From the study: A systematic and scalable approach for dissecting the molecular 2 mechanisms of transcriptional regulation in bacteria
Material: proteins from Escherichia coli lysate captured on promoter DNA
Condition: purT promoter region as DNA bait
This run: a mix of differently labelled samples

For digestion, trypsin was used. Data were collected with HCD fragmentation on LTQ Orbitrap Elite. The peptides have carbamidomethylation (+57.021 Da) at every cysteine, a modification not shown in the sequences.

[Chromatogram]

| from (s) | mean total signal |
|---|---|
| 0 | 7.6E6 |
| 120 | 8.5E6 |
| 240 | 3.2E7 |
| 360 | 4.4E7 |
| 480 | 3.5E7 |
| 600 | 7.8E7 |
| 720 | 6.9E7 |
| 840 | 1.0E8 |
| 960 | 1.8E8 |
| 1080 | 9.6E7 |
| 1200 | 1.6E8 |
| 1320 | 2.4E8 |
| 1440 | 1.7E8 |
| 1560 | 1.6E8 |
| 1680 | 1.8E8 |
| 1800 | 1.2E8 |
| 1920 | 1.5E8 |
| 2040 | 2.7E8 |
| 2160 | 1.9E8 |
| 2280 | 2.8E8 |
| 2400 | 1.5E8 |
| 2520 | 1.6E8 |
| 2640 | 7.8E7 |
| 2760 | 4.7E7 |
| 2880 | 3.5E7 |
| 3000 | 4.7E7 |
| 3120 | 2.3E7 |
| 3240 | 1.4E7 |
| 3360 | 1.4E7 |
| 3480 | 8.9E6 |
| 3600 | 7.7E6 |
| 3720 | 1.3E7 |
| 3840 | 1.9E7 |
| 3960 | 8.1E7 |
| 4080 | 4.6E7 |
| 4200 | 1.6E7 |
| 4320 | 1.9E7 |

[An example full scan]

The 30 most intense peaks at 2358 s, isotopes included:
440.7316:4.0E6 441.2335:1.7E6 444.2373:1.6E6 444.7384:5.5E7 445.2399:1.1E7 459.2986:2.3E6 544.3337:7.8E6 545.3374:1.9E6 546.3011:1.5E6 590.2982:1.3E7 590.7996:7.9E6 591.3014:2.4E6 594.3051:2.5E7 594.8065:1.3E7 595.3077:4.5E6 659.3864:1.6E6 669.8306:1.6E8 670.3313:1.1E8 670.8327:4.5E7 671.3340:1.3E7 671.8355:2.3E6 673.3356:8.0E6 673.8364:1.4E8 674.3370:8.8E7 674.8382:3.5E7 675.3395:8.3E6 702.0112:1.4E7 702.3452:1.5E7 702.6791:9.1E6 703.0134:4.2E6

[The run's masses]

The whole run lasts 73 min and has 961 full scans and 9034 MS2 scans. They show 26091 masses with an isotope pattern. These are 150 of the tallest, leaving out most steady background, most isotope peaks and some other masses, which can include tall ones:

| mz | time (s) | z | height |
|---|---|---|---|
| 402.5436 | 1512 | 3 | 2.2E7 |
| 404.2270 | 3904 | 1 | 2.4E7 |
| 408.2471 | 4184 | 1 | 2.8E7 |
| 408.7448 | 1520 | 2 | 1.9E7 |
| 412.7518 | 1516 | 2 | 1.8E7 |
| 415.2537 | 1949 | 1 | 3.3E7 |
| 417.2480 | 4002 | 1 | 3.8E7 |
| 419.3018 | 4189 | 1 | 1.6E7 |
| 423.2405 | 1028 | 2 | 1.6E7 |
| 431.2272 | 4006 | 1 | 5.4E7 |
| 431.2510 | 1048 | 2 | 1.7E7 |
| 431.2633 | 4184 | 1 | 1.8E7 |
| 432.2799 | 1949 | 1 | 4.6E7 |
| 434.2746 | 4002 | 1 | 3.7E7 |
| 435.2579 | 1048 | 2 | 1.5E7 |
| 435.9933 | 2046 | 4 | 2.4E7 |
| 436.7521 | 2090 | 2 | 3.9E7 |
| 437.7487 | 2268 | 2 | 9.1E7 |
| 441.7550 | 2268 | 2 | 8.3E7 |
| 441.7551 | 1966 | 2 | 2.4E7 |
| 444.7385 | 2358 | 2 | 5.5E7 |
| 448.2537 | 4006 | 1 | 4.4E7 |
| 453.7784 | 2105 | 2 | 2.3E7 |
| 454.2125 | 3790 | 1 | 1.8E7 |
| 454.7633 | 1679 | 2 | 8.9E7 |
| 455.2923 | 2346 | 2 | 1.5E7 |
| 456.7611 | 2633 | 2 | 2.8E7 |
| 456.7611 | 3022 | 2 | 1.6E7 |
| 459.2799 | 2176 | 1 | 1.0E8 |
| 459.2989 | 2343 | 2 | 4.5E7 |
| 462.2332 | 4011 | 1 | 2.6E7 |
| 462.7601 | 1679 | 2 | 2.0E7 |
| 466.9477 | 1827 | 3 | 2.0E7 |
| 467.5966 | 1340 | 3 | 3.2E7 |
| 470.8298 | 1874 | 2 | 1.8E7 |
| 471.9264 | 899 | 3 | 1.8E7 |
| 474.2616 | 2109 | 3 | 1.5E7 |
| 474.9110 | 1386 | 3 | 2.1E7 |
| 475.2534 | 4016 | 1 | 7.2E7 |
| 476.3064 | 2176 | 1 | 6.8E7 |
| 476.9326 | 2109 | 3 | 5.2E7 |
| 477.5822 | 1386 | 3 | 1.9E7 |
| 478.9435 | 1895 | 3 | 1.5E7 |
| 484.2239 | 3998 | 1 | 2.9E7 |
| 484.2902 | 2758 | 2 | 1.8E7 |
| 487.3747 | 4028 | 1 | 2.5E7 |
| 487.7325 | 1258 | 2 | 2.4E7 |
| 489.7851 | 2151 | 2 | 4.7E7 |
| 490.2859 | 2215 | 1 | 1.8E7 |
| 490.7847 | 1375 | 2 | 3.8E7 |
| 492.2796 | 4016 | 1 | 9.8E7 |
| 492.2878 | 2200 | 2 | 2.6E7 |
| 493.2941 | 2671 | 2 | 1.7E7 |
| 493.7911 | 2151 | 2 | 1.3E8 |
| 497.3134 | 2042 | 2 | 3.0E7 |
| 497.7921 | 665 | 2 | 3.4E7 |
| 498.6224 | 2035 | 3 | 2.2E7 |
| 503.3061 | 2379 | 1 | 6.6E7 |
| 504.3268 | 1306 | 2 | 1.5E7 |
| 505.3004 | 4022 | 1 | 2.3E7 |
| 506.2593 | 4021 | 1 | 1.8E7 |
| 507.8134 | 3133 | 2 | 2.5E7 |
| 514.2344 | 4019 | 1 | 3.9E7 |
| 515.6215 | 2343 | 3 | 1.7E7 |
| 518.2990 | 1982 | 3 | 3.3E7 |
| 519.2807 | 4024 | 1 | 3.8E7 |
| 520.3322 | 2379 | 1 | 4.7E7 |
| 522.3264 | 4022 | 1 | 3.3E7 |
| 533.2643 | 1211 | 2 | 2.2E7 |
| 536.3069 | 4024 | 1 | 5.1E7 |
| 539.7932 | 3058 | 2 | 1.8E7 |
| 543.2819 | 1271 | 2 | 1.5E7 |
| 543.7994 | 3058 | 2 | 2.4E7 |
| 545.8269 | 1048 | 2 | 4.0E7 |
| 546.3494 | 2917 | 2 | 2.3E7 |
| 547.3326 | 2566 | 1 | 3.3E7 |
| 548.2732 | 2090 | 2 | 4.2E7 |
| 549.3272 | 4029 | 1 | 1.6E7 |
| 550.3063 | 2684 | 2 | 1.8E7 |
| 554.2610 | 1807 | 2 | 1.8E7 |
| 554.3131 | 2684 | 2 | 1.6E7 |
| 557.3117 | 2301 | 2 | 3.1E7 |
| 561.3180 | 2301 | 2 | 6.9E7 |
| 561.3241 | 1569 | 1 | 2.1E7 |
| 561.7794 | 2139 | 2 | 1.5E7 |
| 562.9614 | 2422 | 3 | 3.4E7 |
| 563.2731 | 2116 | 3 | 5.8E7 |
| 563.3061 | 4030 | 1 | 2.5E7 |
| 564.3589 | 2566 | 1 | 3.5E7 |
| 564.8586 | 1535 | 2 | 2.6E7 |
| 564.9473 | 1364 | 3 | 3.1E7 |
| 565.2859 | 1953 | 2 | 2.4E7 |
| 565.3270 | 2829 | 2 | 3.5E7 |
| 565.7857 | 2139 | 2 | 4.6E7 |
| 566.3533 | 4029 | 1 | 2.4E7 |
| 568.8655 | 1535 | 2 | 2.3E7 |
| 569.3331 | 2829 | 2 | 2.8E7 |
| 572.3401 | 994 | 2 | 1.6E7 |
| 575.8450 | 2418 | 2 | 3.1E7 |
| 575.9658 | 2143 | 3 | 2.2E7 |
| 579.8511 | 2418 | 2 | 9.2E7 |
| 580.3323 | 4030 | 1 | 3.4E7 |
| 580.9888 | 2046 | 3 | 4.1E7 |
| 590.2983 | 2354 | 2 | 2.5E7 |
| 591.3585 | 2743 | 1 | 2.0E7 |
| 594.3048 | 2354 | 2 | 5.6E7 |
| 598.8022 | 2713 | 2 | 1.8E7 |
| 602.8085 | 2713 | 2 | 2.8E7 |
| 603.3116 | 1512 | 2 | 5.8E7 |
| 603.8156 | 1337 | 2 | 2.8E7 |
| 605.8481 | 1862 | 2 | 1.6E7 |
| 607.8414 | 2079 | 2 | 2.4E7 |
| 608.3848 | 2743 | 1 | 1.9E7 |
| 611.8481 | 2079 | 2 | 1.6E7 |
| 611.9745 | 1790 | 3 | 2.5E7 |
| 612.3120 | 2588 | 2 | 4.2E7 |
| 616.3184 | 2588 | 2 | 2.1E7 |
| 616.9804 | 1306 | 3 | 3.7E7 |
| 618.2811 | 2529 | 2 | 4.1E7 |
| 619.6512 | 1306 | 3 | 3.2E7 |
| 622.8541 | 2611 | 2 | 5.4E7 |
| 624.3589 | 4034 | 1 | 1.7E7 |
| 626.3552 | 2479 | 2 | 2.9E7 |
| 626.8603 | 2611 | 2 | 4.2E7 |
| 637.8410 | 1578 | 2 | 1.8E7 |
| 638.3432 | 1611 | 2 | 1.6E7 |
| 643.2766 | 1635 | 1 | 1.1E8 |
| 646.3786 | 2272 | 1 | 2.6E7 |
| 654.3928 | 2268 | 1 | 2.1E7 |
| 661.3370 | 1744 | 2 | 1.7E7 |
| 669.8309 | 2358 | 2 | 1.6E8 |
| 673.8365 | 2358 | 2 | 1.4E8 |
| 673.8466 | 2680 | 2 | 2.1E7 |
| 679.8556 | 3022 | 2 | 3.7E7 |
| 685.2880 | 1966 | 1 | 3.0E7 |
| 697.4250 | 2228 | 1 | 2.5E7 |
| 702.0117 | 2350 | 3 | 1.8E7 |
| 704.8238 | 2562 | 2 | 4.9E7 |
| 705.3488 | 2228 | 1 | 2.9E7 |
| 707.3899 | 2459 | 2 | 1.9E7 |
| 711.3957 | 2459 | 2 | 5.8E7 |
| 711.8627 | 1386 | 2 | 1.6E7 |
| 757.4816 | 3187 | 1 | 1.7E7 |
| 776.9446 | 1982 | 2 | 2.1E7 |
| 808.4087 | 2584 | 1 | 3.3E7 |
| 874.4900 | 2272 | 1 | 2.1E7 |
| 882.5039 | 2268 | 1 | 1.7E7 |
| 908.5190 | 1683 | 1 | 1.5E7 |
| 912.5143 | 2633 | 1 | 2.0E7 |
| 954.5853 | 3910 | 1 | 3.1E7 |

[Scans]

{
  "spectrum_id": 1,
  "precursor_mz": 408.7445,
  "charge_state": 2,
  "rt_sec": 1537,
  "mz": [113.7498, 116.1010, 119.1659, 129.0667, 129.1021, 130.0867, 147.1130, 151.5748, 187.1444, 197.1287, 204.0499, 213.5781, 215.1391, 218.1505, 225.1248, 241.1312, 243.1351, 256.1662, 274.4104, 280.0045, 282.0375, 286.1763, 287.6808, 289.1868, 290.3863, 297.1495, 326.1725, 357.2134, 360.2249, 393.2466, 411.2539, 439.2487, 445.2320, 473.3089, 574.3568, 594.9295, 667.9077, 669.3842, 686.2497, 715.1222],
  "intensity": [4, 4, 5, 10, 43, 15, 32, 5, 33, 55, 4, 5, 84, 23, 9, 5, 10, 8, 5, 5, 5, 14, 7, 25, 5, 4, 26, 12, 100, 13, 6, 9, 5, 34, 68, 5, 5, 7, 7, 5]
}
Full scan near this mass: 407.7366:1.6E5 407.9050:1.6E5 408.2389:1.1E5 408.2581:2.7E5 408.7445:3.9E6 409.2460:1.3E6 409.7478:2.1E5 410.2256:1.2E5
Peptide candidates:
#1 EITIAAAK [99%]
Protein: DNA-binding protein HU-beta (hupB, P0ACF6)
Ion assignments: 129.1021 (y1-18), 130.0867 (y1-17), 147.1130 (y1), 215.1391 (a2), 218.1505 (y2), 225.1248 (b2-18), 243.1351 (b2), 256.1662 (internal-IAA), 286.1763 (internal-TIA), 287.6808 (y6^2), 289.1868 (y3), 326.1725 (b3-18), 357.2134 (internal-TIAA), 360.2249 (y4), 473.3089 (y5), 574.3568 (y6)

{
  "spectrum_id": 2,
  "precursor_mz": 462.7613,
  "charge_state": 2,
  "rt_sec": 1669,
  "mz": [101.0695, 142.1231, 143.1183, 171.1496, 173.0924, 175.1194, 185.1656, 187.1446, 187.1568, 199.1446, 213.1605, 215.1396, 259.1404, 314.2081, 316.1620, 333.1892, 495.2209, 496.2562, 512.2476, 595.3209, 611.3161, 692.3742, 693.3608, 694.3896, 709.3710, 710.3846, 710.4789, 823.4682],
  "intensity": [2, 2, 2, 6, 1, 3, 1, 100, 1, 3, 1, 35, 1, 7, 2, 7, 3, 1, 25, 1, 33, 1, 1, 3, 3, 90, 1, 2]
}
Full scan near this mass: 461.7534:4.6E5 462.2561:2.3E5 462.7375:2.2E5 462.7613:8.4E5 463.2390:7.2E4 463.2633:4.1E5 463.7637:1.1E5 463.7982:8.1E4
Peptide candidates:
#1 ISLSFTTR [90%]
Ion assignments: 175.1194 (y1), 259.1404 (y2-17), 314.2081 (b3), 611.3161 (y5)

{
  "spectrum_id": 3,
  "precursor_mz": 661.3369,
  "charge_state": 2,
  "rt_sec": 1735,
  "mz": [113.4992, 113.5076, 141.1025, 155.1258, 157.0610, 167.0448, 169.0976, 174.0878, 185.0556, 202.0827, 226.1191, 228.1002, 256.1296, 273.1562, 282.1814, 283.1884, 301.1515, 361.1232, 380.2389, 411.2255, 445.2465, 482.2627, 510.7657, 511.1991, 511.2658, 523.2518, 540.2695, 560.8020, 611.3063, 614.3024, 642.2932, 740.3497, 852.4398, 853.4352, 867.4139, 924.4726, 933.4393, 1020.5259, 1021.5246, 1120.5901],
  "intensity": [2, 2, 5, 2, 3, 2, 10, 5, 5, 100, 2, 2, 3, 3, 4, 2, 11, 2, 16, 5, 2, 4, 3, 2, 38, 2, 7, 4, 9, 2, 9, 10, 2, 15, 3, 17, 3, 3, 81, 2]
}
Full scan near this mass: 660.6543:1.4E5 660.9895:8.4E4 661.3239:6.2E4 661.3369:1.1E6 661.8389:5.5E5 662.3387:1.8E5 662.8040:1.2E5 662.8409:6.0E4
Peptide candidates:
#1 SNVPALEACPQK(+8) [99%]
Protein: Small ribosomal subunit protein uS12 (rpsL, P0A7S5)
Ion assignments: 141.1025 (internal-PA-28), 155.1258 (y1), 169.0976 (internal-PA), 174.0878 (a2), 185.0556 (b2-17), 202.0827 (b2), 226.1191 (internal-PQ), 273.1562 (a3), 282.1814 (internal-PAL), 283.1884 (y2), 301.1515 (b3), 361.1232 (internal-EAC), 380.2389 (y3), 411.2255 (internal-PALE), 482.2627 (internal-PALEA), 511.2658 (y9^2), 540.2695 (y4), 560.8020 (y10^2), 611.3063 (y5), 642.2932 (internal-PALEAC), 740.3497 (y6), 853.4352 (y7), 924.4726 (y8), 1021.5246 (y9), 1120.5901 (y10)

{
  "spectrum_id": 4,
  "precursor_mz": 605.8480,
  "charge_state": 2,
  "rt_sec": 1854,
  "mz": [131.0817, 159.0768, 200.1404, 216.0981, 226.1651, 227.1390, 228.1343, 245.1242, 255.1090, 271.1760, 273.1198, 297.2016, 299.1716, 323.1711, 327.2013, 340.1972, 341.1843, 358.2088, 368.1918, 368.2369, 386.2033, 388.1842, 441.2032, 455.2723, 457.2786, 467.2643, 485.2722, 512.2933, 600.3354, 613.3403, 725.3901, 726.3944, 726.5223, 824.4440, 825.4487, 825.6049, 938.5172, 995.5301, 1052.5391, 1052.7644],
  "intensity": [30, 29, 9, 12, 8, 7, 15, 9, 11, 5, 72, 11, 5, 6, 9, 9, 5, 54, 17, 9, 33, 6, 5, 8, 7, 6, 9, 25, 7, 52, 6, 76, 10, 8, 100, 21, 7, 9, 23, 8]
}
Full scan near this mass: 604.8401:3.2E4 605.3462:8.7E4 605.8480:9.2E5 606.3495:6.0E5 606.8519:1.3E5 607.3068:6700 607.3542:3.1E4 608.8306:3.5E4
Peptide candidates:
#1 SAGGIVLTGSAAAK(+8) [99%]
Protein: Co-chaperonin GroES (groES, P0A6G1)
Ion assignments: 131.0817 (a2), 159.0768 (b2), 216.0981 (b3), 226.1651 (y2), 228.1343 (internal-GGI), 245.1242 (a4), 255.1090 (b4-18), 273.1198 (b4), 297.2016 (y3), 299.1716 (internal-AGGI), 327.2013 (internal-GGIV), 358.2088 (a5), 368.1918 (b5-18), 368.2369 (y4), 386.2033 (b5), 455.2723 (y5), 457.2786 (a6), 467.2643 (b6-18), 485.2722 (b6), 512.2933 (y6), 613.3403 (y7), 825.4487 (b10-18)

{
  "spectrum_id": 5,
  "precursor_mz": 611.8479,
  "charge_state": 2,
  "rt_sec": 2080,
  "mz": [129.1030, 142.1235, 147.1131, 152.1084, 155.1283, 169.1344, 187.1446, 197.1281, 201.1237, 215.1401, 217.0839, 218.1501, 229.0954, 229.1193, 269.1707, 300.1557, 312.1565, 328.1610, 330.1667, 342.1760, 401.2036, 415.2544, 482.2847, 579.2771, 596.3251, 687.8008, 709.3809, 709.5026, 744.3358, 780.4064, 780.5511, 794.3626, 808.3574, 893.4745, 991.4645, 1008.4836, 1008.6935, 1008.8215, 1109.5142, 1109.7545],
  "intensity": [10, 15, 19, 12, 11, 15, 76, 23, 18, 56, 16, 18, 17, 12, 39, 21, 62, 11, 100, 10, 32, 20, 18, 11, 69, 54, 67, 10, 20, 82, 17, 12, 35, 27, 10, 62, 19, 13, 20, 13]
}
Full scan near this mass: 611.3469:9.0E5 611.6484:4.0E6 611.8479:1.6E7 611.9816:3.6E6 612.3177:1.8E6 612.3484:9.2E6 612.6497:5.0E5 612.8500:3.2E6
Peptide candidates:
#1 LTDLAINNVNK(+8) [50%]
#2 LTDLALNNVNK(+8) [50%]
The I/L forms fit the peaks equally well.
Protein: Protein YciF (yciF, P21362)
Ion assignments, assuming the first: 155.1283 (y1), 187.1446 (a2), 197.1281 (b2-18), 201.1237 (internal-DL-28), 215.1401 (b2), 217.0839 (internal-TD), 229.0954 (internal-NN), 229.1193 (internal-DL), 269.1707 (y2), 300.1557 (internal-DLA), 312.1565 (b3-18), 328.1610 (internal-NNV), 330.1667 (b3), 342.1760 (internal-INN), 401.2036 (internal-TDLA), 482.2847 (y4), 596.3251 (y5)

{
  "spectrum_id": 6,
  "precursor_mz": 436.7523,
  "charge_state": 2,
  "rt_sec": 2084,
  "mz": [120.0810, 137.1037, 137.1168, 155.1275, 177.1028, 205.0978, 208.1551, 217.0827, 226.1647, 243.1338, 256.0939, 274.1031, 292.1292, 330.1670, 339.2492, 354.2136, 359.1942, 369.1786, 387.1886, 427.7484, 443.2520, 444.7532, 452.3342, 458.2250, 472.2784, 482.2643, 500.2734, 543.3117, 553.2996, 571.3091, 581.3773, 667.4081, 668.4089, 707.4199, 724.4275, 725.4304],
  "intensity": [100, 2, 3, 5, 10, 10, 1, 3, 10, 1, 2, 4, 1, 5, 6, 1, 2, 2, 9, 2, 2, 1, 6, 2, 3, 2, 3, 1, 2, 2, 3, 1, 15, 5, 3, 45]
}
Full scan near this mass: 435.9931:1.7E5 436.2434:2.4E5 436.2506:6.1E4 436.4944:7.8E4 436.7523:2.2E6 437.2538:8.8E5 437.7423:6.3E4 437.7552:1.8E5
Peptide candidates:
#1 FGSELLAK(+8) [99%]
Protein: Small ribosomal subunit protein uS7 (rpsG, P66607)
Ion assignments: 120.0810 (immonium F), 137.1168 (y1-18), 155.1275 (y1), 177.1028 (a2), 205.0978 (b2), 208.1551 (y2-18), 217.0827 (internal-SE), 226.1647 (y2), 243.1338 (internal-EL), 256.0939 (internal-GSE-18), 274.1031 (internal-GSE), 292.1292 (b3), 330.1670 (internal-SEL), 339.2492 (y3), 354.2136 (y7-18^2), 387.1886 (internal-GSEL), 427.7484 (precursor-18^2), 443.2520 (internal-SELL), 452.3342 (y4), 581.3773 (y5), 668.4089 (y6), 707.4199 (y7-18), 725.4304 (y7)

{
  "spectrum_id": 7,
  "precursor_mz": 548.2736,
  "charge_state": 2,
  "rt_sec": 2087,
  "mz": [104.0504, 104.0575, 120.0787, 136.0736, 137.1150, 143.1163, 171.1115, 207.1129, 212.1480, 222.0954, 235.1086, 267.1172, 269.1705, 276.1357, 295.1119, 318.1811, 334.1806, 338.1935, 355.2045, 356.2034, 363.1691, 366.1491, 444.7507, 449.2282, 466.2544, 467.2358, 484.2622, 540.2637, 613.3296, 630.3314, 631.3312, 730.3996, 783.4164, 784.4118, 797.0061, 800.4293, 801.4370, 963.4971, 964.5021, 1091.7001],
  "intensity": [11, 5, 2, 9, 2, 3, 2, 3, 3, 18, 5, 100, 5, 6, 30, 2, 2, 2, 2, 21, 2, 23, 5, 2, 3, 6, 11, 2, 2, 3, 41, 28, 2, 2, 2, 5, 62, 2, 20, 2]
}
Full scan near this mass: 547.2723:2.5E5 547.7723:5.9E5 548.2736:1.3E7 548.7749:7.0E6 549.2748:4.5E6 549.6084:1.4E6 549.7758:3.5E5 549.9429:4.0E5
Peptide candidates:
#1 MYAVFQSGGK(+8) [99%]
Protein: Large ribosomal subunit protein bL21 (rplU, P0AG49)
Ion assignments: 136.0736 (immonium Y), 137.1150 (y1-18), 143.1163 (internal-AV-28), 171.1115 (internal-AV), 207.1129 (internal-YA-28), 212.1480 (y2), 235.1086 (internal-YA), 267.1172 (a2), 269.1705 (y3), 276.1357 (internal-FQ), 295.1119 (b2), 318.1811 (internal-AVF), 334.1806 (internal-YAV), 338.1935 (y4-18), 356.2034 (y4), 363.1691 (internal-FQS), 366.1491 (b3), 466.2544 (y5-18), 467.2358 (y5-17), 484.2622 (y5), 631.3312 (y6), 730.3996 (y7), 784.4118 (y8-17), 801.4370 (y8), 964.5021 (y9)

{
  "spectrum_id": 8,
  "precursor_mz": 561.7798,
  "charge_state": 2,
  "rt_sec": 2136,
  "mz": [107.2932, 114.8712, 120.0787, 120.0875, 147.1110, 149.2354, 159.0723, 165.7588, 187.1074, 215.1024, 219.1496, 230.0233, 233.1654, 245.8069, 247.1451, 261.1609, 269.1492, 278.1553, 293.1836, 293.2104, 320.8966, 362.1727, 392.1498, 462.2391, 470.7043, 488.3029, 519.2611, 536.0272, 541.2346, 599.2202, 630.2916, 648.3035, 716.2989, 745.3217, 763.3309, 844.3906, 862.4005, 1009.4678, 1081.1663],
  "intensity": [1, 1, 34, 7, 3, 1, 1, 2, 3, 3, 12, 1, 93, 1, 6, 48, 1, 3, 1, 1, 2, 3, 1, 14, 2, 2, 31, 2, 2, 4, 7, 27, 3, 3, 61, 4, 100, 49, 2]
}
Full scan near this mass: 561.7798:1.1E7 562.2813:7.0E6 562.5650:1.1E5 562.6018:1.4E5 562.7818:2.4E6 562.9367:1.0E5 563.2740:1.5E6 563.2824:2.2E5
Peptide candidates:
#1 IFVDEGPSMK [99%]
Protein: Large ribosomal subunit protein uL22 (rplV, P61177)
Ion assignments: 120.0787 (immonium F), 147.1110 (y1), 187.1074 (internal-VD-28), 215.1024 (internal-VD), 219.1496 (internal-FV-28), 233.1654 (a2), 247.1451 (internal-FV), 261.1609 (b2), 278.1553 (y2), 362.1727 (internal-FVD), 462.2391 (y4), 519.2611 (y5), 630.2916 (y6-18), 648.3035 (y6), 745.3217 (y7-18), 763.3309 (y7), 844.3906 (y8-18), 862.4005 (y8), 1009.4678 (y9)

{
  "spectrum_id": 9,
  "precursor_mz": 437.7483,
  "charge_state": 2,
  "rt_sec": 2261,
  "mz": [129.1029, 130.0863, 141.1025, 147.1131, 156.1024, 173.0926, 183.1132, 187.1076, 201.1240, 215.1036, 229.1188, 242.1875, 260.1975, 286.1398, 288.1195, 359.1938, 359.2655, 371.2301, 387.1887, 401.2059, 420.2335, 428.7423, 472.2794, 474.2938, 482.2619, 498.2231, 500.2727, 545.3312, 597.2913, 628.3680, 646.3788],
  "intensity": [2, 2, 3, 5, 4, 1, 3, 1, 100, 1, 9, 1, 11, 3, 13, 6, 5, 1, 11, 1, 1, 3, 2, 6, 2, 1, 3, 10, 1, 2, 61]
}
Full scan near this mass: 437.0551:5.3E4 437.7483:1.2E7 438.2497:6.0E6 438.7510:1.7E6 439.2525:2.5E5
Peptide candidates:
#1 DITADVLK [99%]
Protein: Chaperone protein Skp (skp, P0AEU9)
Ion assignments: 129.1029 (y1-18), 130.0863 (y1-17), 147.1131 (y1), 173.0926 (internal-TA), 187.1076 (internal-DV-28), 201.1240 (a2), 215.1036 (internal-DV), 229.1188 (b2), 242.1875 (y2-18), 260.1975 (y2), 286.1398 (internal-ADV), 288.1195 (internal-TAD), 359.2655 (y3), 371.2301 (y7-18^2), 387.1887 (internal-TADV), 401.2059 (b4), 428.7423 (precursor-18^2), 474.2938 (y4), 498.2231 (b5-18), 545.3312 (y5), 597.2913 (b6-18), 628.3680 (y6-18), 646.3788 (y6)

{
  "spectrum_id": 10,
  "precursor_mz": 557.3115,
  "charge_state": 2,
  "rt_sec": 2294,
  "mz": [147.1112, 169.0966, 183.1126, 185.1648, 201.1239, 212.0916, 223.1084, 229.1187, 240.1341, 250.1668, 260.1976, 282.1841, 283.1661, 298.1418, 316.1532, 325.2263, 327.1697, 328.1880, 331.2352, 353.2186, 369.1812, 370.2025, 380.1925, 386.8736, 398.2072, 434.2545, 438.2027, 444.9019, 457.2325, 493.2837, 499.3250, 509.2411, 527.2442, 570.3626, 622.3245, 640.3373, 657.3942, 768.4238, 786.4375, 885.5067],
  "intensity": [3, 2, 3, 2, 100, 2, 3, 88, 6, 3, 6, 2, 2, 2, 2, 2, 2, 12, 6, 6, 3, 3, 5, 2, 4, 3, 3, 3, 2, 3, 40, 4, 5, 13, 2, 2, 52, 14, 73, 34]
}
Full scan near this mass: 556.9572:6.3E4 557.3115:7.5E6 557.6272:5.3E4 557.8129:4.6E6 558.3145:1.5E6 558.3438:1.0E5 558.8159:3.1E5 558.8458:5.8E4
Peptide candidates:
#1 DLVESAPAALK [99%]
Protein: Large ribosomal subunit protein bL12 (rplL, P0A7K4)
Ion assignments: 147.1112 (y1), 169.0966 (internal-AP), 201.1239 (a2), 229.1187 (b2), 240.1341 (internal-APA), 250.1668 (y5^2), 260.1976 (y2), 298.1418 (internal-VES-18), 316.1532 (internal-VES), 327.1697 (internal-SAPA), 328.1880 (b3), 331.2352 (y3), 353.2186 (internal-PAAL), 434.2545 (y9-18^2), 457.2325 (b4), 499.3250 (y5), 570.3626 (y6), 657.3942 (y7), 768.4238 (y8-18), 786.4375 (y8), 885.5067 (y9)

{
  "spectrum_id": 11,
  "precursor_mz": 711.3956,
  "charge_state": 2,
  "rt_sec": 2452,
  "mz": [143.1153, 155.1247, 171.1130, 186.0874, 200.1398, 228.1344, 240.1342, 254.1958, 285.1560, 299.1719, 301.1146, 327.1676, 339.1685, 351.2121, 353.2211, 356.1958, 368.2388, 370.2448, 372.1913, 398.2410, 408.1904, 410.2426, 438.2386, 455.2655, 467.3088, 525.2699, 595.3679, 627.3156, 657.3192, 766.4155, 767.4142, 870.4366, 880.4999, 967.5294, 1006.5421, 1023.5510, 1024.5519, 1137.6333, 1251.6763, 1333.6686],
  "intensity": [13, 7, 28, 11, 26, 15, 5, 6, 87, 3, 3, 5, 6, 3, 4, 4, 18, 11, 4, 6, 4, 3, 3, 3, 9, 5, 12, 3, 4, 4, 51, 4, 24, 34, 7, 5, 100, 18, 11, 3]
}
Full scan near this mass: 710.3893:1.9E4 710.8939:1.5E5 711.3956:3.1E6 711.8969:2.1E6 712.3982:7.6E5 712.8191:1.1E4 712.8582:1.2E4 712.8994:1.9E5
Peptide candidates:
#1 VANLGSLGDQVNVK(+8) [99%]
Protein: Large ribosomal subunit protein bL9 (rplI, P0A7R3)
Ion assignments: 155.1247 (y1), 171.1130 (b2), 186.0874 (internal-AN), 200.1398 (internal-NL-28), 228.1344 (internal-NL), 254.1958 (y2), 285.1560 (b3), 299.1719 (internal-ANL), 301.1146 (internal-GDQ), 351.2121 (y3-17), 356.1958 (internal-ANLG), 368.2388 (y3), 370.2448 (a4), 372.1913 (internal-NLGS), 398.2410 (b4), 438.2386 (b5-17), 455.2655 (b5), 467.3088 (y4), 525.2699 (b6-17), 595.3679 (y5), 767.4142 (y7), 880.4999 (y8), 967.5294 (y9), 1006.5421 (y10-18), 1024.5519 (y10), 1137.6333 (y11), 1251.6763 (y12)

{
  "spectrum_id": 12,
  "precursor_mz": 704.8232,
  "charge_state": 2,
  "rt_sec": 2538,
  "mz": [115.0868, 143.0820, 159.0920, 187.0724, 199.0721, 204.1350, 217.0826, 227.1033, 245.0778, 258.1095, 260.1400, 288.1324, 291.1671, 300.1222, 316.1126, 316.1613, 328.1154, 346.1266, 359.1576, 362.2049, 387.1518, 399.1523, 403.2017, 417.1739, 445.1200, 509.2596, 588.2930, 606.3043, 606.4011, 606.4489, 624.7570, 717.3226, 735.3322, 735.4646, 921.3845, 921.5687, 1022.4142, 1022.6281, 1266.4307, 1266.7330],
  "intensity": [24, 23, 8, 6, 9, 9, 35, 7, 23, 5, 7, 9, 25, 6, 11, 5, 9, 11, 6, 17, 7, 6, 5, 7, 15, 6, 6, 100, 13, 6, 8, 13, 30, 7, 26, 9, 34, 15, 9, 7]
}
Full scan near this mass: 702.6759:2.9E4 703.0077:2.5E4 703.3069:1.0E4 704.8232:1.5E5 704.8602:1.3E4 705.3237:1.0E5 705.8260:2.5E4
Peptide candidates:
#1 AADETWEPFASGK [99%]
Protein: Transthyretin (TTR, O46375, Bos taurus), a common contaminant
Ion assignments: 115.0868 (a2), 143.0820 (b2), 159.0920 (immonium W), 187.0724 (internal-AD), 204.1350 (y2), 217.0826 (internal-DE-28), 227.1033 (internal-EP), 245.0778 (internal-DE), 258.1095 (b3), 260.1400 (internal-TW-28), 288.1324 (internal-TW), 291.1671 (y3), 316.1126 (internal-ADE), 316.1613 (internal-PFA), 328.1154 (internal-DET-18), 346.1266 (internal-DET), 359.1576 (a4), 362.2049 (y4), 387.1518 (b4), 403.2017 (internal-PFAS), 417.1739 (internal-ETW)

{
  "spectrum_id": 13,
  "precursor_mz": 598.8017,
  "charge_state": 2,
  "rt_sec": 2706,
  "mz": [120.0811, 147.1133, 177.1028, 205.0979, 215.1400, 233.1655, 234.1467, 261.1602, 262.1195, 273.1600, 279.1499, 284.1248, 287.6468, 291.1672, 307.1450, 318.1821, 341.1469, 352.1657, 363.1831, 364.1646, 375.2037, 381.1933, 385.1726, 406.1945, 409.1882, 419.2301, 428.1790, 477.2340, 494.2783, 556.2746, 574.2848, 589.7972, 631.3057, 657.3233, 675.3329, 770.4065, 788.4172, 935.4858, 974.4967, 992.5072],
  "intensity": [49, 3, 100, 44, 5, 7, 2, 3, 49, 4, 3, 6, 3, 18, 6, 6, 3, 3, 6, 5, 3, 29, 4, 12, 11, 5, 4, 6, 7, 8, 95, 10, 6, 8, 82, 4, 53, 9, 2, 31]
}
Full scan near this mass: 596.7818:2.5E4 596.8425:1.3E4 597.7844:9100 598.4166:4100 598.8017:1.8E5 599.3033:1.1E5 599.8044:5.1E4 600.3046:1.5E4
Peptide candidates:
#1 GFGFITPADGSK [99%]
Protein: Cold shock-like protein CspC (cspC, P0A9Y8)
Ion assignments: 120.0811 (immonium F), 147.1133 (y1), 177.1028 (a2), 205.0979 (b2), 215.1400 (internal-IT), 233.1655 (internal-FI-28), 234.1467 (y2), 261.1602 (internal-FI), 262.1195 (b3), 273.1600 (y3-18), 284.1248 (internal-PAD), 287.6468 (y6^2), 291.1672 (y3), 318.1821 (internal-GFI), 341.1469 (internal-PADG), 352.1657 (internal-FGF), 381.1933 (a4), 385.1726 (internal-TPAD), 406.1945 (y4), 409.1882 (b4), 419.2301 (internal-GFIT), 428.1790 (internal-PADGS), 477.2340 (y5), 556.2746 (y6-18), 574.2848 (y6), 589.7972 (precursor-18^2), 657.3233 (y7-18), 675.3329 (y7), 770.4065 (y8-18), 788.4172 (y8), 935.4858 (y9), 974.4967 (y10-18), 992.5072 (y10)

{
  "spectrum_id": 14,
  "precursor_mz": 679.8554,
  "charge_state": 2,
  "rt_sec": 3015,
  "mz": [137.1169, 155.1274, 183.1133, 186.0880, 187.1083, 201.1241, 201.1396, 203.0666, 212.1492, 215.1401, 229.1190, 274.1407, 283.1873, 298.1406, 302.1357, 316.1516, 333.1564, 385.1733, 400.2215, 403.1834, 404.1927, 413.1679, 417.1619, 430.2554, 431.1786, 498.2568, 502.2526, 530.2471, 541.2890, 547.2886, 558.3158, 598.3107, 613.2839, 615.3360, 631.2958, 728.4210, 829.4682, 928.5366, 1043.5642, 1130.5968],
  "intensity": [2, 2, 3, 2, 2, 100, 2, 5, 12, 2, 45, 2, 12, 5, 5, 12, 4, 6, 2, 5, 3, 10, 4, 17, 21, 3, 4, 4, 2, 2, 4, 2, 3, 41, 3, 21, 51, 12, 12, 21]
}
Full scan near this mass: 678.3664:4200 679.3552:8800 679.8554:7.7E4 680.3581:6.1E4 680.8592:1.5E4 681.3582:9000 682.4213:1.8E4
Peptide candidates:
#1 DLSDVTLGQFAGK(+8) [99%]
Protein: Thiol peroxidase (tpx, P0A864)
Ion assignments: 137.1169 (y1-18), 155.1274 (y1), 186.0880 (internal-GQ), 201.1241 (a2), 203.0666 (internal-SD), 212.1492 (y2), 215.1401 (internal-TL), 229.1190 (b2), 283.1873 (y3), 298.1406 (b3-18), 302.1357 (internal-SDV), 316.1516 (b3), 333.1564 (internal-GQF), 400.2215 (internal-TLGQ), 403.1834 (a4), 404.1927 (internal-GQFA), 413.1679 (b4-18), 430.2554 (y4), 431.1786 (b4), 502.2526 (a5), 530.2471 (b5), 541.2890 (y5-17), 558.3158 (y5), 598.3107 (y6-17), 613.2839 (b6-18), 615.3360 (y6), 631.2958 (b6), 728.4210 (y7), 829.4682 (y8), 928.5366 (y9), 1043.5642 (y10), 1130.5968 (y11)

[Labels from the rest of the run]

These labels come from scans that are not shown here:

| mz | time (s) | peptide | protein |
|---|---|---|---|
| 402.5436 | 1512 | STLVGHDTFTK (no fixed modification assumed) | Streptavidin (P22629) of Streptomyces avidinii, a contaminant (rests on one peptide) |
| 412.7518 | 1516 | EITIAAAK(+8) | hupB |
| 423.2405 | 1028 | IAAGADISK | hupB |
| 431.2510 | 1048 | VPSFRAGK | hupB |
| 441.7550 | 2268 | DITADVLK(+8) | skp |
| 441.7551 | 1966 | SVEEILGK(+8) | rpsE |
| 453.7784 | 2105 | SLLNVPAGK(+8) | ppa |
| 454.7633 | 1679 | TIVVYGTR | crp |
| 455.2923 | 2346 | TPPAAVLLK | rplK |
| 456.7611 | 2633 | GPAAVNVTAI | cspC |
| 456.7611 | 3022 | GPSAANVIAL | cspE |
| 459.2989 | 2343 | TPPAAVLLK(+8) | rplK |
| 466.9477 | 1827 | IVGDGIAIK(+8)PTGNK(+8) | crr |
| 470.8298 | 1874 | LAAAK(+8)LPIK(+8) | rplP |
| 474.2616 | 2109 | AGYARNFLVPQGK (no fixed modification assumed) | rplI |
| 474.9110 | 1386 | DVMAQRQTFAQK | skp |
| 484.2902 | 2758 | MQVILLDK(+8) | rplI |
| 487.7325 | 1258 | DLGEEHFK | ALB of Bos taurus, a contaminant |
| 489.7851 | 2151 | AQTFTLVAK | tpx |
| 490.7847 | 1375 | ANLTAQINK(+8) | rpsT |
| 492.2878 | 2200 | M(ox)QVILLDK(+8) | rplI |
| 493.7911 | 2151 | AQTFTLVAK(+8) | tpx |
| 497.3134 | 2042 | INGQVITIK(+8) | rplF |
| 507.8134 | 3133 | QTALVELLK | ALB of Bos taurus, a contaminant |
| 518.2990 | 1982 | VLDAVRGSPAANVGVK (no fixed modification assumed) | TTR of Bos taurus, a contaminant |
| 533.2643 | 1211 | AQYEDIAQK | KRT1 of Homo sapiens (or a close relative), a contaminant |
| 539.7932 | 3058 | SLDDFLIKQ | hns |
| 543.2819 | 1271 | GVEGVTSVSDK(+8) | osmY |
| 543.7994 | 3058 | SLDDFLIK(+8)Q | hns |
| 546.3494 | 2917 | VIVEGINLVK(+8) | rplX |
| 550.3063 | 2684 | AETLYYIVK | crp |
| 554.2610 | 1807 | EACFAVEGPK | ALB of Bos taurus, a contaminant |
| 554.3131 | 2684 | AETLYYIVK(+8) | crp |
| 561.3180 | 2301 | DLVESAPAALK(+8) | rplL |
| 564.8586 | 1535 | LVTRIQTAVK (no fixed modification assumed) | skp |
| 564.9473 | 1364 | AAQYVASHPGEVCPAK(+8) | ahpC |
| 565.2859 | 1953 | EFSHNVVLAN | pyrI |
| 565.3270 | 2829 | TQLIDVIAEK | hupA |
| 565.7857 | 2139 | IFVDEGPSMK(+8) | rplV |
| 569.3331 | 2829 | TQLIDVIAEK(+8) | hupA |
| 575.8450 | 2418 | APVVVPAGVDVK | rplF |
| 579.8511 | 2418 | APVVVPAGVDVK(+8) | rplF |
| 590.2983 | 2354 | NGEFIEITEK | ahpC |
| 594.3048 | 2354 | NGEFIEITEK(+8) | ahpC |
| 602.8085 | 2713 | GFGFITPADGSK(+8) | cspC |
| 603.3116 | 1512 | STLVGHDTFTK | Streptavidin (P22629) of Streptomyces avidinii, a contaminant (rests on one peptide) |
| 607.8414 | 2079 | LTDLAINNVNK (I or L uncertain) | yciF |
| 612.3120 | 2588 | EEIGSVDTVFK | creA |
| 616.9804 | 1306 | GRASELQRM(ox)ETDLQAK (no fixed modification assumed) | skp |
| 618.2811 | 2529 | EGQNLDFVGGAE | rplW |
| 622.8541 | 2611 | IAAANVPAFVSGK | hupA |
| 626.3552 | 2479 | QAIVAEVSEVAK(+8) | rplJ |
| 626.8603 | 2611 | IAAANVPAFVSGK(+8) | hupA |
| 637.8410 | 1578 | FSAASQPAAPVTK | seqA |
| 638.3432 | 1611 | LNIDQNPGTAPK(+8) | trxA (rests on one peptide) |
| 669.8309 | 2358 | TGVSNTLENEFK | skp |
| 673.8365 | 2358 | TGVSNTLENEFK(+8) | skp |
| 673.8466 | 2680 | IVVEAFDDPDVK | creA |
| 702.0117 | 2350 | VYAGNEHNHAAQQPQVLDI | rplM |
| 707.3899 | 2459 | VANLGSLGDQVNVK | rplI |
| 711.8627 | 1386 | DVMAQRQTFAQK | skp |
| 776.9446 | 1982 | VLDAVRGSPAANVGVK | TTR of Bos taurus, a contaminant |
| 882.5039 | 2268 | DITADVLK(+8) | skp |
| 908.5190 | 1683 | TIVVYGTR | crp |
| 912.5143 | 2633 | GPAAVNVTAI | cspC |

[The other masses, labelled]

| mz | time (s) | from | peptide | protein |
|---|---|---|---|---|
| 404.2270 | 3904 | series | probably a PEG-type polymer or detergent, in a series with steps of C2H4O | - |
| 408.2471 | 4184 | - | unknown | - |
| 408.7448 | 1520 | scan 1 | EITIAAAK | hupB |
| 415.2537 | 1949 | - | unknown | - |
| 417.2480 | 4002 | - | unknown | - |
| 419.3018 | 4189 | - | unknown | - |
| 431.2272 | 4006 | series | probably a PEG-type polymer or detergent, in a series with steps of C2H4O | - |
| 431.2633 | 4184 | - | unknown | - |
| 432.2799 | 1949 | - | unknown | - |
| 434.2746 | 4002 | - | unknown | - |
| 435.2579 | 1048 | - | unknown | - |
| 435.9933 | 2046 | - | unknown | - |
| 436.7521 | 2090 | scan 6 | FGSELLAK(+8) | rpsG |
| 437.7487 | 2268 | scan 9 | DITADVLK | skp |
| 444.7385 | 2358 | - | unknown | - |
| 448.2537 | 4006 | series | probably a PEG-type polymer or detergent, in a series with steps of C2H4O | - |
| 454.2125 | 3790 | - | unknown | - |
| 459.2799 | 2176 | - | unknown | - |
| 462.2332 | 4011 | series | probably a PEG-type polymer or detergent, in a series with steps of C2H4O | - |
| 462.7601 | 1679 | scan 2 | ISLSFTTR | - |
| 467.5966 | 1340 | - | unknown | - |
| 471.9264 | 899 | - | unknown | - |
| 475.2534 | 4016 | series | probably a PEG-type polymer or detergent, in a series with steps of C2H4O | - |
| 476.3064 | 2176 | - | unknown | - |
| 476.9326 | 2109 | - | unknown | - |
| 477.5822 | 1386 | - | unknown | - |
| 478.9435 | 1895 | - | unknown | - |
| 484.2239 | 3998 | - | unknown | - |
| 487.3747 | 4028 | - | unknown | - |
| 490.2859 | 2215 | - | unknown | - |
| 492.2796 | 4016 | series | probably a PEG-type polymer or detergent, in a series with steps of C2H4O | - |
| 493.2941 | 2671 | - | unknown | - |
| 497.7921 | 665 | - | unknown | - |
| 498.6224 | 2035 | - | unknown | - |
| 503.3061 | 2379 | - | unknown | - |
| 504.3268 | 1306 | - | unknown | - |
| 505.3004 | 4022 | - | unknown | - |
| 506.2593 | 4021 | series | probably a PEG-type polymer or detergent, in a series with steps of C2H4O | - |
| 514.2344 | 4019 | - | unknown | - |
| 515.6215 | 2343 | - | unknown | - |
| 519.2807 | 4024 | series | probably a PEG-type polymer or detergent, in a series with steps of C2H4O | - |
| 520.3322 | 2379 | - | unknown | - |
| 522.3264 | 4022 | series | probably a PEG-type polymer or detergent, in a series with steps of C2H4O | - |
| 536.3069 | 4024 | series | probably a PEG-type polymer or detergent, in a series with steps of C2H4O | - |
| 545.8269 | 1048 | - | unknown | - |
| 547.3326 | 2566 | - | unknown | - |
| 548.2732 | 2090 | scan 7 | MYAVFQSGGK(+8) | rplU |
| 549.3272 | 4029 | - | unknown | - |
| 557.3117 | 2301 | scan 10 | DLVESAPAALK | rplL |
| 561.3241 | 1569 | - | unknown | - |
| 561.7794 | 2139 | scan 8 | IFVDEGPSMK | rplV |
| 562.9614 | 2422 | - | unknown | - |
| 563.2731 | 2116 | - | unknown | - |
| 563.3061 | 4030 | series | probably a PEG-type polymer or detergent, in a series with steps of C2H4O | - |
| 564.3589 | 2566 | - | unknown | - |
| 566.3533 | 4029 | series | probably a PEG-type polymer or detergent, in a series with steps of C2H4O | - |
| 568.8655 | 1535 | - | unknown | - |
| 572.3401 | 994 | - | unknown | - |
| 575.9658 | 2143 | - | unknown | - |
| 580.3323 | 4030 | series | probably a PEG-type polymer or detergent, in a series with steps of C2H4O | - |
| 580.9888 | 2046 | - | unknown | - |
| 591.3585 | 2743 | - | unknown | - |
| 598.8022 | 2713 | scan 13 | GFGFITPADGSK | cspC |
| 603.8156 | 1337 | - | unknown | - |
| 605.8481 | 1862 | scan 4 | SAGGIVLTGSAAAK(+8) | groES |
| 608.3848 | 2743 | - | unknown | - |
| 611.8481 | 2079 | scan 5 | LTDLAINNVNK(+8) (I or L uncertain) | yciF |
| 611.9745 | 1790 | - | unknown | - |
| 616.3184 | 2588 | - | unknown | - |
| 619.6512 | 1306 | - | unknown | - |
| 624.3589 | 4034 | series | probably a PEG-type polymer or detergent, in a series with steps of C2H4O | - |
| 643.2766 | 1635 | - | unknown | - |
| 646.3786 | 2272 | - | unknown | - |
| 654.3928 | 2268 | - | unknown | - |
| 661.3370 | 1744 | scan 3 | SNVPALEACPQK(+8) | rpsL |
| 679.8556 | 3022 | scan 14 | DLSDVTLGQFAGK(+8) | tpx |
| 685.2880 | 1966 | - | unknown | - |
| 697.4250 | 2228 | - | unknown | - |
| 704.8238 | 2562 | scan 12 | AADETWEPFASGK | TTR of Bos taurus, a contaminant |
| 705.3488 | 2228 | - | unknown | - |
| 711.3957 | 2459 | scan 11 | VANLGSLGDQVNVK(+8) | rplI |
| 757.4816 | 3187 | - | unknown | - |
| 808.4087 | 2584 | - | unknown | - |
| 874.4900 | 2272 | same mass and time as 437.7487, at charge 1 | DITADVLK | skp |
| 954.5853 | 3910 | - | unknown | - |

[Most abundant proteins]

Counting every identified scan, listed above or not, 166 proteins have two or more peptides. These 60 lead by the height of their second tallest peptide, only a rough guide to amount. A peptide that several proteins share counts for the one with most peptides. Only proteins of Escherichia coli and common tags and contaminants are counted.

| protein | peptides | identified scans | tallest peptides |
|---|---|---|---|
| Chaperone protein Skp (skp, P0AEU9) | 6 | 63 | 1.6E8 9.1E7 3.7E7 |
| Thiol peroxidase (tpx, P0A864) | 4 | 16 | 1.3E8 3.7E7 1.1E7 |
| DNA-binding protein HU-alpha (hupA, P0ACF2) | 4 | 28 | 5.4E7 3.5E7 7.8E5 |
| Transthyretin (TTR, O46375, Bos taurus), a common contaminant | 4 | 23 | 4.9E7 3.3E7 1.5E7 |
| Alkyl hydroperoxide reductase C (ahpC, P0AE10) | 8 | 19 | 5.6E7 3.1E7 6.7E6 |
| Large ribosomal subunit protein uL6 (rplF, P0AG57) | 5 | 17 | 9.2E7 3.0E7 1.0E7 |
| Cold shock-like protein CspC (cspC, P0A9Y8) | 3 | 7 | 2.8E7 2.8E7 2.0E5 |
| Large ribosomal subunit protein bL9 (rplI, P0A7R3) | 5 | 23 | 5.8E7 2.6E7 1.5E7 |
| Albumin (ALB, P02769, Bos taurus), a common contaminant | 26 | 47 | 3.0E7 2.5E7 2.4E7 |
| DNA protection during starvation protein (dps, P0ABT3) | 7 | 26 | 2.6E7 2.1E7 1.5E7 |
| Protein CreA (creA, P0AE93) | 9 | 22 | 4.2E7 2.1E7 1.2E7 |
| cAMP-activated global transcriptional regulator CRP (crp, P0ACK0) | 8 | 68 | 8.9E7 1.8E7 1.5E7 |
| DNA-binding protein HU-beta (hupB, P0ACF6) | 4 | 11 | 1.9E7 1.7E7 1.6E7 |
| Keratin, type II cytoskeletal 1 (KRT1, P04264, Homo sapiens), a common contaminant | 7 | 14 | 2.2E7 1.4E7 6.4E6 |
| Small ribosomal subunit protein bS20 (rpsT, P0A7U9) | 5 | 11 | 3.8E7 1.4E7 7.1E6 |
| Large ribosomal subunit protein uL5 (rplE, P62401) | 7 | 22 | 1.3E7 1.3E7 4.7E6 |
| Osmotically-inducible protein Y (osmY, P0AFH8) | 4 | 11 | 1.5E7 1.3E7 8.5E6 |
| Aspartate carbamoyltransferase regulatory chain (pyrI, P0A7F5) | 4 | 9 | 2.4E7 1.3E7 4.2E6 |
| Small ribosomal subunit protein uS5 (rpsE, P0A7W3) | 4 | 8 | 2.4E7 1.3E7 4.8E6 |
| Large ribosomal subunit protein uL24 (rplX, P60625) | 6 | 16 | 2.3E7 1.2E7 4.4E6 |
| Large ribosomal subunit protein bL25 (rplY, Q8XE69) | 3 | 9 | 1.2E7 1.2E7 2.9E6 |
| Large ribosomal subunit protein uL10 (rplJ, P0A7J5) | 5 | 15 | 2.9E7 1.1E7 5.4E6 |
| PTS system glucose-specific EIIA component (crr, P69783) | 3 | 14 | 2.0E7 1.1E7 3.1E6 |
| DNA-binding protein H-NS (hns, P0ACG0) | 5 | 13 | 2.4E7 7.7E6 2.7E6 |
| Inorganic pyrophosphatase (ppa, P0A7B0) | 6 | 14 | 2.3E7 7.3E6 7.0E6 |
| Large ribosomal subunit protein uL11 (rplK, P0A7J9) | 3 | 8 | 4.5E7 7.3E6 3.0E6 |
| Large ribosomal subunit protein uL22 (rplV, P61177) | 7 | 20 | 4.6E7 6.8E6 2.2E6 |
| Small ribosomal subunit protein uS7 (rpsG, P66607) | 4 | 22 | 3.9E7 6.4E6 2.0E6 |
| Large ribosomal subunit protein bL12 (rplL, P0A7K4) | 6 | 14 | 6.9E7 6.1E6 5.4E6 |
| Integration host factor subunit beta (ihfB, P0A6Y3) | 4 | 13 | 1.4E7 5.4E6 3.4E6 |
| Cold shock-like protein CspE (cspE, P0A974) | 2 | 5 | 1.6E7 5.0E6 |
| Large ribosomal subunit protein uL23 (rplW, P0ADZ2) | 4 | 6 | 4.1E7 4.9E6 3.4E6 |
| ABC transporter arginine-binding protein 1 (artJ, P30860) | 4 | 10 | 6.3E6 4.8E6 3.8E6 |
| Peroxiredoxin OsmC (osmC, P0C0L2) | 5 | 11 | 6.4E6 4.7E6 4.5E6 |
| Small ribosomal subunit protein uS8 (rpsH, P0A7W9) | 3 | 8 | 7.9E6 4.7E6 3.6E5 |
| UPF0325 protein YaeH (yaeH, P62769) | 2 | 4 | 6.6E6 4.4E6 |
| Large ribosomal subunit protein uL13 (rplM, P0AA12) | 4 | 12 | 1.8E7 4.1E6 3.1E6 |
| Superoxide dismutase [Mn] (sodA, P66828) | 3 | 4 | 6.7E6 4.0E6 0 |
| Negative modulator of initiation of replication (seqA, P0AFY8) | 4 | 8 | 1.8E7 3.7E6 5.3E5 |
| Protein YciF (yciF, P21362) | 6 | 13 | 2.4E7 3.2E6 1.8E6 |
| Small ribosomal subunit protein uS11 (rpsK, P0A7S1) | 3 | 5 | 3.9E6 3.1E6 1.9E6 |
| L-cystine-binding protein TcyJ (tcyJ, P0AEM9) | 3 | 6 | 3.5E6 2.6E6 5.4E5 |
| Cold shock protein CspA (cspA, P0A9Y1) | 2 | 4 | 2.9E6 2.6E6 |
| Large ribosomal subunit protein uL15 (rplO, P66072) | 5 | 16 | 1.3E7 2.5E6 2.5E6 |
| Keratin, type I cytoskeletal 10 (KRT10, P13645, Homo sapiens), a common contaminant | 3 | 8 | 1.8E7 2.5E6 2.1E6 |
| DNA-binding protein StpA (stpA, P0ACG2) | 7 | 17 | 2.8E6 2.4E6 1.5E6 |
| Inhibitor of vertebrate lysozyme (ivy, P0AD60) | 4 | 12 | 5.4E6 2.3E6 1.5E6 |
| Transcriptional repressor NrdR (nrdR, P0A8D2) | 3 | 5 | 3.9E6 2.3E6 2.6E5 |
| Formate acetyltransferase 1 (pflB, P09373) | 4 | 6 | 5.1E6 2.2E6 3.3E5 |
| Iron-sulfur cluster assembly scaffold protein IscU (iscU, P0ACD6) | 3 | 7 | 2.7E6 2.1E6 5.4E4 |
| Large ribosomal subunit protein bL21 (rplU, P0AG49) | 3 | 14 | 4.2E7 2.0E6 0 |
| Uncharacterized protein YqjD (yqjD, P64583) | 3 | 8 | 3.2E6 2.0E6 2.0E4 |
| Small ribosomal subunit protein bS18 (rpsR, P0A7T9) | 3 | 6 | 4.7E6 2.0E6 1.7E6 |
| Putative cation transport regulator ChaB (chaB, P0AE65) | 3 | 6 | 2.1E6 1.9E6 1.1E6 |
| Pole-localizer protein TmaR (tmaR, P0A8M8) | 3 | 6 | 3.0E6 1.8E6 0 |
| Putative monooxygenase YdhR (ydhR, P0ACX3) | 3 | 3 | 3.3E6 1.8E6 2.7E5 |
| Isocitrate lyase (aceA, P0A9G6) | 4 | 6 | 2.0E6 1.7E6 6.0E5 |
| Small ribosomal subunit protein uS12 (rpsL, P0A7S5) | 4 | 6 | 1.7E7 1.6E6 1.5E6 |
| 3-hydroxydecanoyl-[acyl-carrier-protein] dehydratase (fabA, P0A6Q4) | 4 | 7 | 6.3E6 1.5E6 1.2E6 |
| S-ribosylhomocysteine lyase (luxS, Q8X902) | 2 | 4 | 6.8E6 1.5E6 |